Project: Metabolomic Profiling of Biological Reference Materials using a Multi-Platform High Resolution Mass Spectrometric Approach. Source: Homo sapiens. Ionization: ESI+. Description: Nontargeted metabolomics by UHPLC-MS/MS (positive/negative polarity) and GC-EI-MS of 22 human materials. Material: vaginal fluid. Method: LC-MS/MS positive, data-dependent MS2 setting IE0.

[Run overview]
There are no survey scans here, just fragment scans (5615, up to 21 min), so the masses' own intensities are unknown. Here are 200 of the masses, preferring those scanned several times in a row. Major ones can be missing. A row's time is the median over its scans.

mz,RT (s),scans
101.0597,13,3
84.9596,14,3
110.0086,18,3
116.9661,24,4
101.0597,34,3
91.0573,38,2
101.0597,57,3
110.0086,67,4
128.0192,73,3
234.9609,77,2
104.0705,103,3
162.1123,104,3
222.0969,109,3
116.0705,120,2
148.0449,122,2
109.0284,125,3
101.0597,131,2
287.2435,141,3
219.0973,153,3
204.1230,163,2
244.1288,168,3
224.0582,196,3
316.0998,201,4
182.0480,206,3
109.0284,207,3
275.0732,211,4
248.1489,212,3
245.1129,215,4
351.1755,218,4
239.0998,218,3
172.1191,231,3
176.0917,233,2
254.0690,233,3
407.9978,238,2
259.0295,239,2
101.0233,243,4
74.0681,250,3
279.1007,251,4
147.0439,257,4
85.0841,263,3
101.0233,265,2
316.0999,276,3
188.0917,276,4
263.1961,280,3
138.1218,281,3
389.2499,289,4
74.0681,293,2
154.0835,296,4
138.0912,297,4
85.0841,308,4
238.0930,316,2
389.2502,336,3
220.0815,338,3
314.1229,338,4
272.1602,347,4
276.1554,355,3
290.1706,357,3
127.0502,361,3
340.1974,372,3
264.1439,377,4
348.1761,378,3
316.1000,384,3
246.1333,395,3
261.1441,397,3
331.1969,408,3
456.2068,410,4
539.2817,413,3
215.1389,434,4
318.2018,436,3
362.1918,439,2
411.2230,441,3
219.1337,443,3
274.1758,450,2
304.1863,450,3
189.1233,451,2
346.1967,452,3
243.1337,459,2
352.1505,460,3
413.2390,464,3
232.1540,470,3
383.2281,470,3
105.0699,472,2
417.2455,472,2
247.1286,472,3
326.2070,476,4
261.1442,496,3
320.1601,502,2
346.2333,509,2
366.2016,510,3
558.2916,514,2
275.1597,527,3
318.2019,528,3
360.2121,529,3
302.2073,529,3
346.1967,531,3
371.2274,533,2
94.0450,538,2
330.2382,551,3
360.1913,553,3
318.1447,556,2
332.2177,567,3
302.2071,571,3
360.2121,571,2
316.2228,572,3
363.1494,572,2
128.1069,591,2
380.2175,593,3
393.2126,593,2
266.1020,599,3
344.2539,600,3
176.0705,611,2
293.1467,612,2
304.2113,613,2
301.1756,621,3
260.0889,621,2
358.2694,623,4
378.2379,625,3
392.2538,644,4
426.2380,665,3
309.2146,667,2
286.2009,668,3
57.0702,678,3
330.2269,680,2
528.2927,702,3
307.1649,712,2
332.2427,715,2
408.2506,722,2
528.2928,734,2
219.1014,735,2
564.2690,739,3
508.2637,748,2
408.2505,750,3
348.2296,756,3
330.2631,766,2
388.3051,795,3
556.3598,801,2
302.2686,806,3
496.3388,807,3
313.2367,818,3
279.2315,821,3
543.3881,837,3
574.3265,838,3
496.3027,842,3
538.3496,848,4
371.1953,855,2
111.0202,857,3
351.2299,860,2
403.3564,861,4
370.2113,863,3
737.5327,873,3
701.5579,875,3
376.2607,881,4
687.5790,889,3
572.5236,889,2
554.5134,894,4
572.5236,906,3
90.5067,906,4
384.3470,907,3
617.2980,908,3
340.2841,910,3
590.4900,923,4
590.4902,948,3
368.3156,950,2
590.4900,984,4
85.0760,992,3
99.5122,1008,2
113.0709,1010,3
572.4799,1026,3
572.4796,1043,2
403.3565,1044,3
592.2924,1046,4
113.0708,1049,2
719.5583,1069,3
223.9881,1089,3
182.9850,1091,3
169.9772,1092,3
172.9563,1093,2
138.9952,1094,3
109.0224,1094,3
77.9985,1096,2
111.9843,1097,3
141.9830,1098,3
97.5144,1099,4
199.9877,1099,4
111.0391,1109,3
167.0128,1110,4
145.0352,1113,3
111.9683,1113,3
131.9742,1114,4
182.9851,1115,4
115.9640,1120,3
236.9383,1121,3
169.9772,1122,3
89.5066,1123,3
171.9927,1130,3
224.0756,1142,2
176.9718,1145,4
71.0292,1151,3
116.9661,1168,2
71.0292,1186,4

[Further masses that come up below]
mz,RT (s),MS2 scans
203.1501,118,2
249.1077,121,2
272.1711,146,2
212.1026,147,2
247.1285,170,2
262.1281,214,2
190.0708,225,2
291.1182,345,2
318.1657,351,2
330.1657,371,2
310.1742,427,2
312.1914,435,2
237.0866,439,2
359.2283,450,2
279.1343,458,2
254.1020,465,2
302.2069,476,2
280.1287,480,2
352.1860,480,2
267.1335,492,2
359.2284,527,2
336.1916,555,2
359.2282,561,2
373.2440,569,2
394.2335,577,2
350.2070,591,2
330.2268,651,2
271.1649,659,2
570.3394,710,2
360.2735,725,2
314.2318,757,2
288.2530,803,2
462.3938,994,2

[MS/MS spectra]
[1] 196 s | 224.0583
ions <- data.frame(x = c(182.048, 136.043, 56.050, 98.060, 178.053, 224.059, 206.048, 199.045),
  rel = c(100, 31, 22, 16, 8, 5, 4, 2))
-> Likely N-acetyl-methionine sulfone, CC(=O)NC(CCS(C)(=O)=O)C(=O)O (C7H13NO5S, [M+H]+). Confidence 0.71. Class: Carboxylic acids and derivatives.
Structure candidates for C7H13NO5S [M+H]+, most likely first: N-acetyl-methionine sulfone, CC(=O)NC(CCS(C)(=O)=O)C(=O)O, p=0.71; other, p=0.29
Annotated peaks: m/z 56.050 C3H6N+; m/z 98.060 C5H8NO+; m/z 136.043 C4H10NO2S+ (C3H4O3 lost); m/z 178.053 C6H12NO3S+ (CH2O2 lost); m/z 182.048 C5H12NO4S+ (C2H2O lost); m/z 206.048 C7H12NO4S+ (H2O lost); m/z 224.059 C7H14NO5S+ (precursor)

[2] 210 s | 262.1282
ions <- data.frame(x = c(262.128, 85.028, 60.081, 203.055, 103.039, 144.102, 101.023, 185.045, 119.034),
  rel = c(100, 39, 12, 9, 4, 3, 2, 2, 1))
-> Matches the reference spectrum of CAR 4:1;O2: C11H19NO6, ion [M+H]+. Belongs to acylcarnitine.
Annotated peaks: m/z 60.081 C3H10N+; m/z 85.028 C4H5O2+; m/z 101.023 C4H5O3+; m/z 103.039 C4H7O3+; m/z 144.102 C7H14NO2+; m/z 185.045 C8H9O5+; m/z 203.055 C8H11O6+ (C3H9N lost); m/z 262.128 C11H20NO6+ (precursor)

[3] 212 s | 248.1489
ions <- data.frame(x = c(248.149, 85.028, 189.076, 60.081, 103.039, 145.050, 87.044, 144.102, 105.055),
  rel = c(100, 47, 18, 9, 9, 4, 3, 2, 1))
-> [M+H]+ of CAR 4:0;O, C11H21NO5; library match, given at the level the spectrum supports. Class: acylcarnitine.
Annotated peaks: m/z 60.081 C3H10N+; m/z 85.028 C4H5O2+; m/z 103.039 C4H7O3+; m/z 144.102 C7H14NO2+; m/z 189.076 C8H13O5+ (C3H9N lost); m/z 248.149 C11H22NO5+ (precursor)

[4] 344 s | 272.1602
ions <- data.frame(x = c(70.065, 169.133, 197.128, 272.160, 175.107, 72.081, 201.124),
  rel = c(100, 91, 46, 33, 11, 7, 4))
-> [M+H]+ of C12H21N3O4; probably Pro-Val-Gly, CC(C)C(NC(=O)C1CCCN1)C(=O)NCC(=O)O or a near isomer. Confidence 0.80. Class: Carboxylic acids and derivatives.
Annotated peaks: m/z 70.065 C4H8N+; m/z 72.081 C4H10N+; m/z 169.133 C9H17N2O+; m/z 175.107 C7H15N2O3+ (C5H7NO lost); m/z 197.128 C10H17N2O2+ (C2H5NO2 lost); m/z 201.124 C9H17N2O3+ (C3H5NO lost); m/z 272.160 C12H22N3O4+ (precursor)

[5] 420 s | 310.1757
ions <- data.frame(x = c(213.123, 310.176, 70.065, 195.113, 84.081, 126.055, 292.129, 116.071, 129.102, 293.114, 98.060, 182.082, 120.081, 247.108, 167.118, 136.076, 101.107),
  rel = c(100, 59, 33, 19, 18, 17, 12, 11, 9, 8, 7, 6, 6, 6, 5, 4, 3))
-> [M+H]+ of C15H23N3O4; probably Pro-Pro-Pro, O=C(O)C1CCCN1C(=O)C1CCCN1C(=O)C1CCCN1 or a near isomer. Confidence 0.75. Class: Polypeptides.
Annotated peaks: m/z 70.065 C4H8N+; m/z 84.081 C5H10N+; m/z 98.060 C5H8NO+; m/z 116.071 C5H10NO2+; m/z 120.081 C8H10N+; m/z 126.055 C6H8NO2+; m/z 129.102 C6H13N2O+; m/z 167.118 C9H15N2O+; m/z 182.082 C9H12NO3+; m/z 195.113 C10H15N2O2+; m/z 213.123 C10H17N2O3+ (C5H7NO lost); m/z 247.108 C13H15N2O3+; m/z 310.176 C15H24N3O4+ (precursor)

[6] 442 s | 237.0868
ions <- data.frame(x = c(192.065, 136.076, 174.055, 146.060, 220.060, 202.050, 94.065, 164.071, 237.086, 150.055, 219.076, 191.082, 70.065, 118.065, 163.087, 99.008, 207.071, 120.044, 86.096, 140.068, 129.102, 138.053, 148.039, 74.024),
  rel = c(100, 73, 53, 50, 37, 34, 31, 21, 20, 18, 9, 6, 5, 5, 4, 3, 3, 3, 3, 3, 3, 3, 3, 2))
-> C11H12N2O4, seen as [M+H]+. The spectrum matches Formylkynurenine, NC(CC(=O)c1ccccc1NC=O)C(=O)O (MSI level 2). (Organic oxygen compounds / Organooxygen compounds).
Annotated peaks: m/z 70.065 C4H8N+; m/z 74.024 C2H4NO2+; m/z 94.065 C6H8N+; m/z 99.008 C4H3O3+; m/z 118.065 C8H8N+; m/z 120.044 C7H6NO+ from *c1ccccc1NC=O; m/z 136.076 C8H10NO+; m/z 146.060 C9H8NO+ (C2H5NO3 lost); m/z 148.039 C8H6NO2+ from *C(=O)c1ccccc1NC=O; m/z 150.055 C8H8NO2+ from *C(=O)c1ccccc1NC=O; m/z 163.087 C9H11N2O+ (C2H2O3 lost); m/z 164.071 C9H10NO2+ from *CC(=O)c1ccccc1NC=O; m/z 174.055 C10H8NO2+ (CH5NO2 lost); m/z 191.082 C10H11N2O2+ (CH2O2 lost); m/z 192.065 C10H10NO3+ (CH3NO lost); m/z 202.050 C11H8NO3+ (H2O + NH3 lost); m/z 220.060 C11H10NO4+ (NH3 lost); m/z 237.086 C11H13N2O4+ (precursor)

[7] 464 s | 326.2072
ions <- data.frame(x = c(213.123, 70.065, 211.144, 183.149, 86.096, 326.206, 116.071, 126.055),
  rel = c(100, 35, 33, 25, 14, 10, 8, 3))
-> Tentatively Ile-Pro-Pro, CCC(C)C(N)C(=O)N1CCCC1C(=O)N1CCCC1C(=O)O or a related isomer (C16H27N3O4, [M+H]+). Confidence 0.56. Class: Polypeptides.
Annotated peaks: m/z 70.065 C4H8N+; m/z 86.096 C5H12N+; m/z 116.071 C5H10NO2+; m/z 183.149 C10H19N2O+; m/z 211.144 C11H19N2O2+; m/z 213.123 C10H17N2O3+; m/z 326.206 C16H28N3O4+ (precursor)

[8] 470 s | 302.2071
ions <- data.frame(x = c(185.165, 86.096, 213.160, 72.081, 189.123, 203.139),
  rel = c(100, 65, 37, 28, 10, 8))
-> Tentatively Ile-Val-Ala, CCC(C)C(N)C(=O)NC(C(=O)NC(C)C(=O)O)C(C)C or a related isomer (C14H27N3O4, [M+H]+). Confidence 0.51. Class: Polypeptides.
Structure candidates for C14H27N3O4 [M+H]+, most likely first: Ile-Val-Ala, CCC(C)C(N)C(=O)NC(C(=O)NC(C)C(=O)O)C(C)C, p=0.24; Val-Ile-Ala, CCC(C)C(NC(=O)C(N)C(C)C)C(=O)NC(C)C(=O)O, p=0.04; Leu-Val-Ala, CC(C)CC(N)C(=O)NC(C(=O)NC(C)C(=O)O)C(C)C, p=0.03; other, p=0.69
Annotated peaks: m/z 72.081 C4H10N+; m/z 86.096 C5H12N+; m/z 185.165 C10H21N2O+; m/z 189.123 C8H17N2O3+; m/z 203.139 C9H19N2O3+ (C5H9NO lost); m/z 213.160 C11H21N2O2+ (C3H7NO2 lost)

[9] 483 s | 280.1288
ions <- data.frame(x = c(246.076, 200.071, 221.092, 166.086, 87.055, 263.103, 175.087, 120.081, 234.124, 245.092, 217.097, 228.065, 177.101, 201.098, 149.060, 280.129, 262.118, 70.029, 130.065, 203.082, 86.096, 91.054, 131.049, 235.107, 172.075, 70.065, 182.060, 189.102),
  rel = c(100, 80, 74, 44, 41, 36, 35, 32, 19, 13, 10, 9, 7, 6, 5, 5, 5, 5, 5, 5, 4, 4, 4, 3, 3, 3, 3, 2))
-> C13H17N3O4, seen as [M+H]+. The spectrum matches asparaginyl-phenylalanine, NC(=O)CC(N)C(=O)NC(Cc1ccccc1)C(=O)O (MSI level 2). (Organic acids and derivatives > Carboxylic acids and derivatives).
Annotated peaks: m/z 86.096 C5H12N+; m/z 87.055 C3H7N2O+; m/z 91.054 C7H7+ benzyl/tropylium; m/z 120.081 C8H10N+ phenylalanine immonium; m/z 130.065 C9H8N+; m/z 131.049 C9H7O+; m/z 149.060 C9H9O2+ from *C(Cc1ccccc1)C(=O)O; m/z 166.086 C9H12NO2+ from *NC(Cc1ccccc1)C(=O)O; m/z 172.075 C11H10NO+; m/z 175.087 C10H11N2O+; m/z 177.101 C10H13N2O+; m/z 182.060 C12H8NO+; m/z 189.102 C11H13N2O+ (C2H5NO3 lost); m/z 200.071 C12H10NO2+; m/z 203.082 C11H11N2O2+ (C2H7NO2 lost); m/z 217.097 C12H13N2O2+ (CH5NO2 lost); m/z 221.092 C11H13N2O3+ from *C(N)C(=O)NC(Cc1ccccc1)C(=O)O; m/z 234.124 C12H16N3O2+ (CH2O2 lost); m/z 235.107 C12H15N2O3+ (CH3NO lost); m/z 245.092 C13H13N2O3+ (H2O + NH3 lost); m/z 263.103 C13H15N2O4+ (NH3 lost); m/z 280.129 C13H18N3O4+ (precursor)

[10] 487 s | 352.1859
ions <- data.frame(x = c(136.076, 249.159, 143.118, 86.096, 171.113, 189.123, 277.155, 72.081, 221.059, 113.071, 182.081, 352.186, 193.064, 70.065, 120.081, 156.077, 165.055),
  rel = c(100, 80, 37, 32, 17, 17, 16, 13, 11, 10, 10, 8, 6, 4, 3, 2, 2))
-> Tentatively Tyr-Leu-Gly, CC(C)CC(NC(=O)C(N)Cc1ccc(O)cc1)C(=O)NCC(=O)O or a related isomer (C17H25N3O5, [M+H]+). Confidence 0.52.
Structure candidates for C17H25N3O5 [M+H]+, most likely first: Tyr-Leu-Gly, CC(C)CC(NC(=O)C(N)Cc1ccc(O)cc1)C(=O)NCC(=O)O, p=0.40; Tyr-Ile-Gly, CCC(C)C(NC(=O)C(N)Cc1ccc(O)cc1)C(=O)NCC(=O)O, p=0.11; other, p=0.49
Annotated peaks: m/z 70.065 C4H8N+; m/z 72.081 C4H10N+; m/z 86.096 C5H12N+; m/z 113.071 C5H9N2O+; m/z 136.076 C8H10NO+; m/z 143.118 C7H15N2O+; m/z 171.113 C8H15N2O2+; m/z 182.081 C9H12NO3+; m/z 189.123 C8H17N2O3+; m/z 249.159 C14H21N2O2+; m/z 277.155 C15H21N2O3+ (C2H5NO2 lost); m/z 352.186 C17H26N3O5+ (precursor)

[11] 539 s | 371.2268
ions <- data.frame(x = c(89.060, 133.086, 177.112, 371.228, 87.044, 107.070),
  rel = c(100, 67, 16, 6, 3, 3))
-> [M+H]+ of C16H34O9: Octaethylene glycol, OCCOCCOCCOCCOCCOCCOCCOCCO. Confidence 0.92. Class: Organooxygen compounds.
Structure candidates for C16H34O9 [M+H]+, most likely first: Octaethylene glycol, OCCOCCOCCOCCOCCOCCOCCOCCO, p=0.92; other, p=0.08
Annotated peaks: m/z 89.060 C4H9O2+ from *CCOCCO; m/z 133.086 C6H13O3+ from *CCOCCOCCO; m/z 177.112 C8H17O4+ from *CCOCCOCCOCCO; m/z 371.228 C16H35O9+ (precursor)

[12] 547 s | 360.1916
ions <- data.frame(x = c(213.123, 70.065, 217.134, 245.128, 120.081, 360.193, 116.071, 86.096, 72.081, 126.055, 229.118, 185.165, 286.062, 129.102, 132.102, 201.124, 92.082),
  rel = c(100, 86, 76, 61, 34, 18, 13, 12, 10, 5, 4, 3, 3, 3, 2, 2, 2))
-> [M+H]+ of C19H25N3O4; probably Phe-Pro-Pro, NC(Cc1ccccc1)C(=O)N1CCCC1C(=O)N1CCCC1C(=O)O or a near isomer. Confidence 0.73. Class: Polypeptides.
Annotated peaks: m/z 70.065 C4H8N+; m/z 72.081 C4H10N+; m/z 86.096 C5H12N+; m/z 116.071 C5H10NO2+; m/z 120.081 C8H10N+; m/z 126.055 C6H8NO2+; m/z 213.123 C10H17N2O3+; m/z 217.134 C13H17N2O+; m/z 245.128 C14H17N2O2+; m/z 360.193 C19H26N3O4+ (precursor)

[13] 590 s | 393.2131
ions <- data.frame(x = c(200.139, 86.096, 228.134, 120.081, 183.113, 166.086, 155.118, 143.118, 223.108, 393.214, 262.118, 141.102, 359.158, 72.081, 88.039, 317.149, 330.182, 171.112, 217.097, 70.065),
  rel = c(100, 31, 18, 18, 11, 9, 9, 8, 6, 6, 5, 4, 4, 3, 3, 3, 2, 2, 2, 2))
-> Tentatively Asn-Ile-Phe, CCC(C)C(NC(=O)C(N)CC(N)=O)C(=O)NC(Cc1ccccc1)C(=O)O or a related isomer (C19H28N4O5, [M+H]+). Confidence 0.52. Class: Polypeptides.
Structure candidates for C19H28N4O5 [M+H]+, most likely first: Asn-Ile-Phe, CCC(C)C(NC(=O)C(N)CC(N)=O)C(=O)NC(Cc1ccccc1)C(=O)O, p=0.09; Asn-Leu-Phe, CC(C)CC(NC(=O)C(N)CC(N)=O)C(=O)NC(Cc1ccccc1)C(=O)O, p=0.08; other, p=0.83
Annotated peaks: m/z 86.096 C5H12N+; m/z 120.081 C8H10N+; m/z 141.102 C7H13N2O+; m/z 143.118 C7H15N2O+; m/z 155.118 C8H15N2O+; m/z 166.086 C9H12NO2+; m/z 183.113 C9H15N2O2+; m/z 200.139 C9H18N3O2+; m/z 223.108 C11H15N2O3+; m/z 228.134 C10H18N3O3+; m/z 262.118 C13H16N3O3+; m/z 393.214 C19H29N4O5+ (precursor)

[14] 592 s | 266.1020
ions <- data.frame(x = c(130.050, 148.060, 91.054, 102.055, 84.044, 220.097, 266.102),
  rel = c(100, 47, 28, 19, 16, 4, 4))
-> [M+H]+ of N-Phenylacetylglutamic acid (C13H15NO5); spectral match. O=C(O)CCC(NC(=O)Cc1ccccc1)C(=O)O. Compound class: Organic acids and derivatives > Carboxylic acids and derivatives.
Annotated peaks: m/z 84.044 C4H6NO+; m/z 91.054 C7H7+ benzyl/tropylium; m/z 102.055 C4H8NO2+; m/z 130.050 C5H8NO3+; m/z 148.060 C5H10NO4+ from *NC(CCC(=O)O)C(=O)O; m/z 220.097 C12H14NO3+ (CH2O2 lost); m/z 266.102 C13H16NO5+ (precursor)

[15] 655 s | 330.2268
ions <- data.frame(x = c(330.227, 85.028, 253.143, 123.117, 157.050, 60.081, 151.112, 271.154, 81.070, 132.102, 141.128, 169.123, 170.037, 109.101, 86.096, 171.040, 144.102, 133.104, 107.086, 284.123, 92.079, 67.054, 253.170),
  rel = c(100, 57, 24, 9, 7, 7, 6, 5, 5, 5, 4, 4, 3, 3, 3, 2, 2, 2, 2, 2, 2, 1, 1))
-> Level 3: CAR 10:1;O | C17H31NO5 | [M+H]+.
Annotated peaks: m/z 60.081 C3H10N+; m/z 81.070 C6H9+; m/z 85.028 C4H5O2+; m/z 86.096 C5H12N+; m/z 109.101 C8H13+; m/z 123.117 C9H15+; m/z 132.102 C6H14NO2+; m/z 141.128 C9H17O+; m/z 144.102 C7H14NO2+; m/z 151.112 C10H15O+; m/z 157.050 C7H9O4+; m/z 169.123 C10H17O2+; m/z 253.143 C14H21O4+; m/z 271.154 C14H23O5+ (C3H9N lost); m/z 330.227 C17H32NO5+ (precursor)

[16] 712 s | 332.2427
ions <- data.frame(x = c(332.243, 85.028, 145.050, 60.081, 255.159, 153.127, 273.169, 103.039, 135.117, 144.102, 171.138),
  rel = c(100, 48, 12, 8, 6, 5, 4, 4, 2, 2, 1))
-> Lipid: CAR 10:0;O (C17H33NO5, [M+H]+).
Annotated peaks: m/z 60.081 C3H10N+; m/z 85.028 C4H5O2+; m/z 103.039 C4H7O3+; m/z 135.117 C10H15+; m/z 145.050 C6H9O4+; m/z 153.127 C10H17O+; m/z 255.159 C14H23O4+; m/z 273.169 C14H25O5+ (C3H9N lost); m/z 332.243 C17H34NO5+ (precursor)

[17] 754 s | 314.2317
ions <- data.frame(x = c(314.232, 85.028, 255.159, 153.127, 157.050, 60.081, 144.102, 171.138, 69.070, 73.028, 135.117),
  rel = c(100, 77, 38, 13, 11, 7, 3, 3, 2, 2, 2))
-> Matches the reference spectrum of CAR 10:1: C17H32NO4, ion [M]+. (acylcarnitine).
Annotated peaks: m/z 60.081 C3H10N+; m/z 85.028 C4H5O2+; m/z 135.117 C10H15+; m/z 153.127 C10H17O+; m/z 255.159 C14H23O4+ (C3H9N lost); m/z 314.232 C17H32NO4+ (precursor)

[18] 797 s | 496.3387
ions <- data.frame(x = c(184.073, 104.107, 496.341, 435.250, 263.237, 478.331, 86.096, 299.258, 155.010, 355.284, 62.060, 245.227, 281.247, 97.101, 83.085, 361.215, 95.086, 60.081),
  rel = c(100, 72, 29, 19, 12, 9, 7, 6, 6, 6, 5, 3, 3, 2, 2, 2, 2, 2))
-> Lipid: LPC 16:0 (C24H50NO7P, [M+H]+).
Annotated peaks: m/z 62.060 C2H8NO+; m/z 86.096 C5H12N+; m/z 104.107 C5H14NO+; m/z 155.010 C3H8O5P+; m/z 184.073 C5H15NO4P+; m/z 263.237 C18H31O+; m/z 299.258 C18H35O3+; m/z 355.284 C21H39O4+; m/z 496.341 C24H51NO7P+ (precursor)

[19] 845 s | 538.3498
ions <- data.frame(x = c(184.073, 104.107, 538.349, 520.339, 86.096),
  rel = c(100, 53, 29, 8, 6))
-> Lipid LPC 18:1;O (C26H52NO8P, [M+H]+); chains and positions are not fixed. Confidence 0.91.
Annotated peaks: m/z 86.096 C5H12N+; m/z 104.107 C5H14NO+; m/z 184.073 C5H15NO4P+; m/z 520.339 C26H51NO7P+ (H2O lost); m/z 538.349 C26H53NO8P+ (precursor)

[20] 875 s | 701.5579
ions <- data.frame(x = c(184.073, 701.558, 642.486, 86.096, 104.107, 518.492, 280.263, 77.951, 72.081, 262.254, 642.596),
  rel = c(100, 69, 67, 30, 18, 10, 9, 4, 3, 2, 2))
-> Probably SM 34:2;O2, C39H77N2O6P, as [M+H]+. Confidence 0.90.
Annotated peaks: m/z 86.096 C5H12N+; m/z 104.107 C5H14NO+; m/z 184.073 C5H15NO4P+; m/z 280.263 C18H34NO+; m/z 518.492 C34H64NO2+; m/z 642.486 C36H69NO6P+ (C3H9N lost); m/z 701.558 C39H78N2O6P+ (precursor)

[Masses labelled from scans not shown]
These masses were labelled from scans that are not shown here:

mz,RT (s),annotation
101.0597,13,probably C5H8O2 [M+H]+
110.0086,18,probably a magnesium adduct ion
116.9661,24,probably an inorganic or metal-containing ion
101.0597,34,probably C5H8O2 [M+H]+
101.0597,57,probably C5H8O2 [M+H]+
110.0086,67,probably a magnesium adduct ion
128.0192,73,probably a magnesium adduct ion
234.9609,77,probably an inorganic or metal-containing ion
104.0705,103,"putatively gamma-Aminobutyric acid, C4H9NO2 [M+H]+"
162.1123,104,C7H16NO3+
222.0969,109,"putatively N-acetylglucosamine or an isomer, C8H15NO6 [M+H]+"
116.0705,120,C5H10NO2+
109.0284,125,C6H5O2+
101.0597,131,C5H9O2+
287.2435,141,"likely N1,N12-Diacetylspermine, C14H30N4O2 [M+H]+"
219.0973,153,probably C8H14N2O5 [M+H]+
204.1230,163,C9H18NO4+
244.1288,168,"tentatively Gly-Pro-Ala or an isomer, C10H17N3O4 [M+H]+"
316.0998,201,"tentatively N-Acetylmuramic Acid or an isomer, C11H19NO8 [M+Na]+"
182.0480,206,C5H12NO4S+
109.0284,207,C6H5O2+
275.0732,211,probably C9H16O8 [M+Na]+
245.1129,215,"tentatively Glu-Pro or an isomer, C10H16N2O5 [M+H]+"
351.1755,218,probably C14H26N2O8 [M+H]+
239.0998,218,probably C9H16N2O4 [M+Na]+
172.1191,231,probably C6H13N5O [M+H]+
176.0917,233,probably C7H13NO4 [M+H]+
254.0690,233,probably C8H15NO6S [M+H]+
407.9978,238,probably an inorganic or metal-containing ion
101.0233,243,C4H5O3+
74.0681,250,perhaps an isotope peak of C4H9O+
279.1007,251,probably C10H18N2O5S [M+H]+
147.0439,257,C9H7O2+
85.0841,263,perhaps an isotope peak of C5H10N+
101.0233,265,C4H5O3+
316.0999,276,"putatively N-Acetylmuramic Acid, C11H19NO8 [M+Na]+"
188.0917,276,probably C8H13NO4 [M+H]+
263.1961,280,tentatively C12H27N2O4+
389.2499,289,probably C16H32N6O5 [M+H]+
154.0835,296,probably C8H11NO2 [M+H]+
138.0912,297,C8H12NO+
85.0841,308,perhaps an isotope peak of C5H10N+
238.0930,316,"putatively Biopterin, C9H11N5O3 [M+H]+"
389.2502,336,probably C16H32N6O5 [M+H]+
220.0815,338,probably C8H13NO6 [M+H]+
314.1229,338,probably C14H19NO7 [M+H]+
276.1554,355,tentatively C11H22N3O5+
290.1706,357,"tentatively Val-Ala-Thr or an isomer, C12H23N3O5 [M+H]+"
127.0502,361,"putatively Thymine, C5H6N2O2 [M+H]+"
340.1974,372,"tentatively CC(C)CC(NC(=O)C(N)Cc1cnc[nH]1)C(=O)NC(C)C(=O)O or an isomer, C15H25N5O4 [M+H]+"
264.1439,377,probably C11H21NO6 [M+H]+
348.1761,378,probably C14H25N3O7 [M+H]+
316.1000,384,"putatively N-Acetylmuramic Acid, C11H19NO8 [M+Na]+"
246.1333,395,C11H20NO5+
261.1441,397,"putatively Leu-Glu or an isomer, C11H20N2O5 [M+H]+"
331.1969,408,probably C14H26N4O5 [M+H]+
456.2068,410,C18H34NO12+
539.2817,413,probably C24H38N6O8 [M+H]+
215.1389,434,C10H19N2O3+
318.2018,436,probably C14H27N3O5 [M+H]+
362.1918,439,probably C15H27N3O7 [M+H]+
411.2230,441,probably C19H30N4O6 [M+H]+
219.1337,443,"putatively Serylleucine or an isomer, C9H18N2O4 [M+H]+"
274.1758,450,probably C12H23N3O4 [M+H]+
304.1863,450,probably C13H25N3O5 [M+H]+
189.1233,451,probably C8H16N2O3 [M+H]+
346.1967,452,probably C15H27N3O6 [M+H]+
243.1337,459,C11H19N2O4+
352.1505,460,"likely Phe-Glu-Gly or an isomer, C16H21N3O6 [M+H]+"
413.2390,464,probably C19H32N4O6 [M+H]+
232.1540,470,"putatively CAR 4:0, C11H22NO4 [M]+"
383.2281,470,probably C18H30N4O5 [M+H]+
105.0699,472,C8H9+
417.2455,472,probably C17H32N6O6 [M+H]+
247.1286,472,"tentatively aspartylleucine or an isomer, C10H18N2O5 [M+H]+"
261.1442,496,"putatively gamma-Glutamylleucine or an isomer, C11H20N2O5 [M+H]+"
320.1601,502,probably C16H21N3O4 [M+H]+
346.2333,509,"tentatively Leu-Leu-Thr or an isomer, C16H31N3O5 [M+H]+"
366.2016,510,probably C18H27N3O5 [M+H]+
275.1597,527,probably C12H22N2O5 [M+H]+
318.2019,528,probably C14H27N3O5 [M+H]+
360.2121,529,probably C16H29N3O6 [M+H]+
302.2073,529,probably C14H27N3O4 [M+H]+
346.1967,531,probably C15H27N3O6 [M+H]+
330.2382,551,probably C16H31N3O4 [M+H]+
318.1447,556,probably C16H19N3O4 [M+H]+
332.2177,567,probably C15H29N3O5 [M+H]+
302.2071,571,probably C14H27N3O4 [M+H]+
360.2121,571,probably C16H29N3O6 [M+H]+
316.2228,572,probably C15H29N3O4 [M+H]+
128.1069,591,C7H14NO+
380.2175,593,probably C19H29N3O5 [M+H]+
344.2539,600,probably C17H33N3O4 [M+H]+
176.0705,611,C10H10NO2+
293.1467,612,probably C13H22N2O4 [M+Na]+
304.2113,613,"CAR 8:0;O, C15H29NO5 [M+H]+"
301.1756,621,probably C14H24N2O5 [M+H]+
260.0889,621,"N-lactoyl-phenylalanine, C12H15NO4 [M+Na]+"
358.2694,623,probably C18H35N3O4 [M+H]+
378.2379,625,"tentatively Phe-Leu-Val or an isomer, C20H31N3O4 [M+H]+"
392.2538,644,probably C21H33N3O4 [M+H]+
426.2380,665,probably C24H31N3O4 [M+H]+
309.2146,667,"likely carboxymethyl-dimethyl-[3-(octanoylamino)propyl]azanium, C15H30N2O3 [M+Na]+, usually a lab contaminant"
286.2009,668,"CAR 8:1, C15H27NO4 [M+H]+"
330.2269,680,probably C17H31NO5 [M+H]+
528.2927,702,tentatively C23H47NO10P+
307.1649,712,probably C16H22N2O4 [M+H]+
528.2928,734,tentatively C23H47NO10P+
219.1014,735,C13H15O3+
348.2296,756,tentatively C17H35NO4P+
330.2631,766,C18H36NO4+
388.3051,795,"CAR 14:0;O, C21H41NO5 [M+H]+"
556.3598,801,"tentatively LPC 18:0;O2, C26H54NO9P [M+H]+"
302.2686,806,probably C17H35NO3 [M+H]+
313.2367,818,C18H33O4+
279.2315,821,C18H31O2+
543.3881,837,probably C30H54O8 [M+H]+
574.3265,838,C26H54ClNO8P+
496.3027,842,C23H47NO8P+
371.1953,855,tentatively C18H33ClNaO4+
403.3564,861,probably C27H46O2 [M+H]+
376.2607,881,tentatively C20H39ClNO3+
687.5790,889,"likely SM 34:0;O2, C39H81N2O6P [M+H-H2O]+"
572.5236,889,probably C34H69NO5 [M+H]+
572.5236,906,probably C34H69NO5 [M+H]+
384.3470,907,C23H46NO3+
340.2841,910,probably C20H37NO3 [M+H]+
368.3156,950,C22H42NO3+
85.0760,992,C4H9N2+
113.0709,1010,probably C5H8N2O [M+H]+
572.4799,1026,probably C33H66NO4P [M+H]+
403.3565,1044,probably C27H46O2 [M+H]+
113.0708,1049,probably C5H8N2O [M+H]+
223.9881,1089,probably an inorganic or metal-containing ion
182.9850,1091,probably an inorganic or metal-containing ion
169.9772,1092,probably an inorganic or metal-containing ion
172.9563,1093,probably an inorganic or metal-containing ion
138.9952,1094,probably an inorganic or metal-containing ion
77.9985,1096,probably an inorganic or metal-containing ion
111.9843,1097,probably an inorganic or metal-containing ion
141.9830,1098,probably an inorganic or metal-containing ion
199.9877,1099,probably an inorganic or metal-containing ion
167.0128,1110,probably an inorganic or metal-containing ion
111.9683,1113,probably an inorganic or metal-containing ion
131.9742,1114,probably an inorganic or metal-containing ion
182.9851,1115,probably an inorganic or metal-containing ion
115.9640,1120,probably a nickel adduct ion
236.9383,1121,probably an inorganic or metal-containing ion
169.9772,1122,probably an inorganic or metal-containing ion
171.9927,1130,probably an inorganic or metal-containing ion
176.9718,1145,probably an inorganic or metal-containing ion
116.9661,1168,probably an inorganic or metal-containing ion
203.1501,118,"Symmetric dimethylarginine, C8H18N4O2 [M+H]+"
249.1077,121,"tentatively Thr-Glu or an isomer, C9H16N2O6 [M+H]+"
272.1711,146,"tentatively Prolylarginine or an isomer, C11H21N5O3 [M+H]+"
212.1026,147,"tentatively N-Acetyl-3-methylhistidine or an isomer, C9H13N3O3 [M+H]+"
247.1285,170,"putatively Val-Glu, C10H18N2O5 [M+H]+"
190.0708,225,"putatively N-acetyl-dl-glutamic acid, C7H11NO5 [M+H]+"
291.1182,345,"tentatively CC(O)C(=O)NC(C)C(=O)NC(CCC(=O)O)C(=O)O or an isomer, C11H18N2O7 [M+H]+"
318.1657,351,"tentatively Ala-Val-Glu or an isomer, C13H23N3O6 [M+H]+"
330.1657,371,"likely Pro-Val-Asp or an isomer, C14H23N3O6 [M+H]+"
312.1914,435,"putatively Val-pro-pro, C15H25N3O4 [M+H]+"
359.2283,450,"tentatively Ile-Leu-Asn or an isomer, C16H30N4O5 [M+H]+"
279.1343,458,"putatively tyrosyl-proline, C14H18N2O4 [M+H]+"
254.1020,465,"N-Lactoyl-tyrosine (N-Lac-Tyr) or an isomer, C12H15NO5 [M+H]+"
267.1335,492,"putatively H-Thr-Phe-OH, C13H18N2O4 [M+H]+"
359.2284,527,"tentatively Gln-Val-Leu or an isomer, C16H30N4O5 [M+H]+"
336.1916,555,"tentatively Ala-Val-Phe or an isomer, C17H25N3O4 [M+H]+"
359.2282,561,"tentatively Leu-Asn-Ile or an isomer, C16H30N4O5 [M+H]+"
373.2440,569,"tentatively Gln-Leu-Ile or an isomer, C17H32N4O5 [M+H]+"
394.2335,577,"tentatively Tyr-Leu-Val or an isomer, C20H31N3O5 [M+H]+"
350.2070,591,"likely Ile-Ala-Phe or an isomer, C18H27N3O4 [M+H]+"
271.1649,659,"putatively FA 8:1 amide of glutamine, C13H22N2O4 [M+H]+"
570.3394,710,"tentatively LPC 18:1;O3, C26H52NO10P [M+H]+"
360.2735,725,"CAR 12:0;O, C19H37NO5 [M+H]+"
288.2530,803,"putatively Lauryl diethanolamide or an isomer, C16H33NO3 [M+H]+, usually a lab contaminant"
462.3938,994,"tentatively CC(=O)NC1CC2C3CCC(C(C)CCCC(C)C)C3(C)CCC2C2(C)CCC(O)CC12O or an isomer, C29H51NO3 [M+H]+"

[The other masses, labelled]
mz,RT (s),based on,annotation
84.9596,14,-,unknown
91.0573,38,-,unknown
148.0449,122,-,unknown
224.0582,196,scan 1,"likely N-acetyl-methionine sulfone, C7H13NO5S [M+H]+"
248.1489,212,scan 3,"putatively CAR 4:0;O, C11H21NO5 [M+H]+"
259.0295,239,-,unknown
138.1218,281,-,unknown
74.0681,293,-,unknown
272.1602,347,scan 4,"likely Pro-Val-Gly or an isomer, C12H21N3O4 [M+H]+"
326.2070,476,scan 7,"tentatively Ile-Pro-Pro or an isomer, C16H27N3O4 [M+H]+"
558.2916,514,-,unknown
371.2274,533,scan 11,"Octaethylene glycol, C16H34O9 [M+H]+, usually a lab contaminant"
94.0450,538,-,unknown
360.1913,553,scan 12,"likely Phe-Pro-Pro or an isomer, C19H25N3O4 [M+H]+"
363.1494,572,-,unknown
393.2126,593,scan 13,"tentatively Asn-Ile-Phe or an isomer, C19H28N4O5 [M+H]+"
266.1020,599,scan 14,"putatively N-Phenylacetylglutamic acid, C13H15NO5 [M+H]+"
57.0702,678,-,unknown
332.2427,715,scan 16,"CAR 10:0;O, C17H33NO5 [M+H]+"
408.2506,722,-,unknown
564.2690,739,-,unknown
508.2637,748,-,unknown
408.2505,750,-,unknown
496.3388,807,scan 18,"LPC 16:0, C24H50NO7P [M+H]+"
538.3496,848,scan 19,"LPC 18:1;O, C26H52NO8P [M+H]+"
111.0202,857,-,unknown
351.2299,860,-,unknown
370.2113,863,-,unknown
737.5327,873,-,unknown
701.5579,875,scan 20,"likely SM 34:2;O2, C39H77N2O6P [M+H]+"
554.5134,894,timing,probably [M+H-H2O]+ of the molecule that gives 572.5236 (C34H69NO5)
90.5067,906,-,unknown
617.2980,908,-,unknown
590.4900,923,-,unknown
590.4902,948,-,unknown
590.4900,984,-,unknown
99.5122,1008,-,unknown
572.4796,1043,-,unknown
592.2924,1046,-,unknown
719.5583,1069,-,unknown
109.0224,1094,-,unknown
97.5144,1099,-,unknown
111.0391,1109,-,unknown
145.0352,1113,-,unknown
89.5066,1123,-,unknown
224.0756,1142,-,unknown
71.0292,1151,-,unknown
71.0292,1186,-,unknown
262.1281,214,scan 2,"putatively CAR 4:1;O2, C11H19NO6 [M+H]+"
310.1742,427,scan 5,"likely Pro-Pro-Pro or an isomer, C15H23N3O4 [M+H]+"
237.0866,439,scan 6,"putatively Formylkynurenine, C11H12N2O4 [M+H]+"
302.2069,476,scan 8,"tentatively Ile-Val-Ala or an isomer, C14H27N3O4 [M+H]+"
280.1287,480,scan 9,"putatively asparaginyl-phenylalanine, C13H17N3O4 [M+H]+"
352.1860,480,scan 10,"tentatively Tyr-Leu-Gly or an isomer, C17H25N3O5 [M+H]+"
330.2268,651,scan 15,"CAR 10:1;O, C17H31NO5 [M+H]+"
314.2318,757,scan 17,"putatively CAR 10:1, C17H32NO4 [M]+"

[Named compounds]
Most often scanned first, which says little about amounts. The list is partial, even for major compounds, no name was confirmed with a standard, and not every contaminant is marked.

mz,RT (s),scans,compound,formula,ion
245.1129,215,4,tentatively Glu-Pro or an isomer,C10H16N2O5,[M+H]+
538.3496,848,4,LPC 18:1;O,C26H52NO8P,[M+H]+
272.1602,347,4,likely Pro-Val-Gly or an isomer,C12H21N3O4,[M+H]+
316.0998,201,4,tentatively N-Acetylmuramic Acid or an isomer,C11H19NO8,[M+Na]+
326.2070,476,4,tentatively Ile-Pro-Pro or an isomer,C16H27N3O4,[M+H]+
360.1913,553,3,likely Phe-Pro-Pro or an isomer,C19H25N3O4,[M+H]+
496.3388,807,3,LPC 16:0,C24H50NO7P,[M+H]+
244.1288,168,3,tentatively Gly-Pro-Ala or an isomer,C10H17N3O4,[M+H]+
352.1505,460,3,likely Phe-Glu-Gly or an isomer,C16H21N3O6,[M+H]+
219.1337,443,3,putatively Serylleucine or an isomer,C9H18N2O4,[M+H]+
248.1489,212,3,putatively CAR 4:0;O,C11H21NO5,[M+H]+
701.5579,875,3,likely SM 34:2;O2,C39H77N2O6P,[M+H]+
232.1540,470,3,putatively CAR 4:0,C11H22NO4,[M]+
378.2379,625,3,tentatively Phe-Leu-Val or an isomer,C20H31N3O4,[M+H]+
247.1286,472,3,tentatively aspartylleucine or an isomer,C10H18N2O5,[M+H]+
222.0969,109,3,putatively N-acetylglucosamine or an isomer,C8H15NO6,[M+H]+
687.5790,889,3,likely SM 34:0;O2,C39H81N2O6P,[M+H-H2O]+
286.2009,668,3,CAR 8:1,C15H27NO4,[M+H]+
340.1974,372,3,tentatively CC(C)CC(NC(=O)C(N)Cc1cnc[nH]1)C(=O)NC(C)C(=O)O or an isomer,C15H25N5O4,[M+H]+
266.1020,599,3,putatively N-Phenylacetylglutamic acid,C13H15NO5,[M+H]+
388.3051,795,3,CAR 14:0;O,C21H41NO5,[M+H]+
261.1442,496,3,putatively gamma-Glutamylleucine or an isomer,C11H20N2O5,[M+H]+
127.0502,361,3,putatively Thymine,C5H6N2O2,[M+H]+
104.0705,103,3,putatively gamma-Aminobutyric acid,C4H9NO2,[M+H]+
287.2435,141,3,"likely N1,N12-Diacetylspermine",C14H30N4O2,[M+H]+
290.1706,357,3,tentatively Val-Ala-Thr or an isomer,C12H23N3O5,[M+H]+
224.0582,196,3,likely N-acetyl-methionine sulfone,C7H13NO5S,[M+H]+
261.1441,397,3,putatively Leu-Glu or an isomer,C11H20N2O5,[M+H]+
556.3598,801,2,tentatively LPC 18:0;O2,C26H54NO9P,[M+H]+
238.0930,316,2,putatively Biopterin,C9H11N5O3,[M+H]+
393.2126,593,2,tentatively Asn-Ile-Phe or an isomer,C19H28N4O5,[M+H]+
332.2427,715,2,CAR 10:0;O,C17H33NO5,[M+H]+
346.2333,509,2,tentatively Leu-Leu-Thr or an isomer,C16H31N3O5,[M+H]+
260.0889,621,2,N-lactoyl-phenylalanine,C12H15NO4,[M+Na]+
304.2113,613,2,CAR 8:0;O,C15H29NO5,[M+H]+
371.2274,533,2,"Octaethylene glycol, usually a lab contaminant",C16H34O9,[M+H]+
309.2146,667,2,"likely carboxymethyl-dimethyl-[3-(octanoylamino)propyl]azanium, usually a lab contaminant",C15H30N2O3,[M+Na]+
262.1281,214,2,putatively CAR 4:1;O2,C11H19NO6,[M+H]+
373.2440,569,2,tentatively Gln-Leu-Ile or an isomer,C17H32N4O5,[M+H]+
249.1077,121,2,tentatively Thr-Glu or an isomer,C9H16N2O6,[M+H]+
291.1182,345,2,tentatively CC(O)C(=O)NC(C)C(=O)NC(CCC(=O)O)C(=O)O or an isomer,C11H18N2O7,[M+H]+
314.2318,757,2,putatively CAR 10:1,C17H32NO4,[M]+
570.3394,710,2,tentatively LPC 18:1;O3,C26H52NO10P,[M+H]+
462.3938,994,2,tentatively CC(=O)NC1CC2C3CCC(C(C)CCCC(C)C)C3(C)CCC2C2(C)CCC(O)CC12O or an isomer,C29H51NO3,[M+H]+
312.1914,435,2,putatively Val-pro-pro,C15H25N3O4,[M+H]+
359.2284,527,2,tentatively Gln-Val-Leu or an isomer,C16H30N4O5,[M+H]+
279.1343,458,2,putatively tyrosyl-proline,C14H18N2O4,[M+H]+
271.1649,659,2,putatively FA 8:1 amide of glutamine,C13H22N2O4,[M+H]+
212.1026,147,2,tentatively N-Acetyl-3-methylhistidine or an isomer,C9H13N3O3,[M+H]+
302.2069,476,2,tentatively Ile-Val-Ala or an isomer,C14H27N3O4,[M+H]+
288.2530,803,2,"putatively Lauryl diethanolamide or an isomer, usually a lab contaminant",C16H33NO3,[M+H]+
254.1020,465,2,N-Lactoyl-tyrosine (N-Lac-Tyr) or an isomer,C12H15NO5,[M+H]+
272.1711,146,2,tentatively Prolylarginine or an isomer,C11H21N5O3,[M+H]+
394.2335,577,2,tentatively Tyr-Leu-Val or an isomer,C20H31N3O5,[M+H]+
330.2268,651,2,CAR 10:1;O,C17H31NO5,[M+H]+
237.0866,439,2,putatively Formylkynurenine,C11H12N2O4,[M+H]+
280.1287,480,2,putatively asparaginyl-phenylalanine,C13H17N3O4,[M+H]+
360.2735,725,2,CAR 12:0;O,C19H37NO5,[M+H]+
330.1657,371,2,likely Pro-Val-Asp or an isomer,C14H23N3O6,[M+H]+
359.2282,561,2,tentatively Leu-Asn-Ile or an isomer,C16H30N4O5,[M+H]+
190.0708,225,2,putatively N-acetyl-dl-glutamic acid,C7H11NO5,[M+H]+
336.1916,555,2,tentatively Ala-Val-Phe or an isomer,C17H25N3O4,[M+H]+
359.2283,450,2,tentatively Ile-Leu-Asn or an isomer,C16H30N4O5,[M+H]+
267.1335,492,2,putatively H-Thr-Phe-OH,C13H18N2O4,[M+H]+
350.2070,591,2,likely Ile-Ala-Phe or an isomer,C18H27N3O4,[M+H]+
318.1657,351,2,tentatively Ala-Val-Glu or an isomer,C13H23N3O6,[M+H]+
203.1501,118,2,Symmetric dimethylarginine,C8H18N4O2,[M+H]+
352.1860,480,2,tentatively Tyr-Leu-Gly or an isomer,C17H25N3O5,[M+H]+
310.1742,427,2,likely Pro-Pro-Pro or an isomer,C15H23N3O4,[M+H]+
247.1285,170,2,putatively Val-Glu,C10H18N2O5,[M+H]+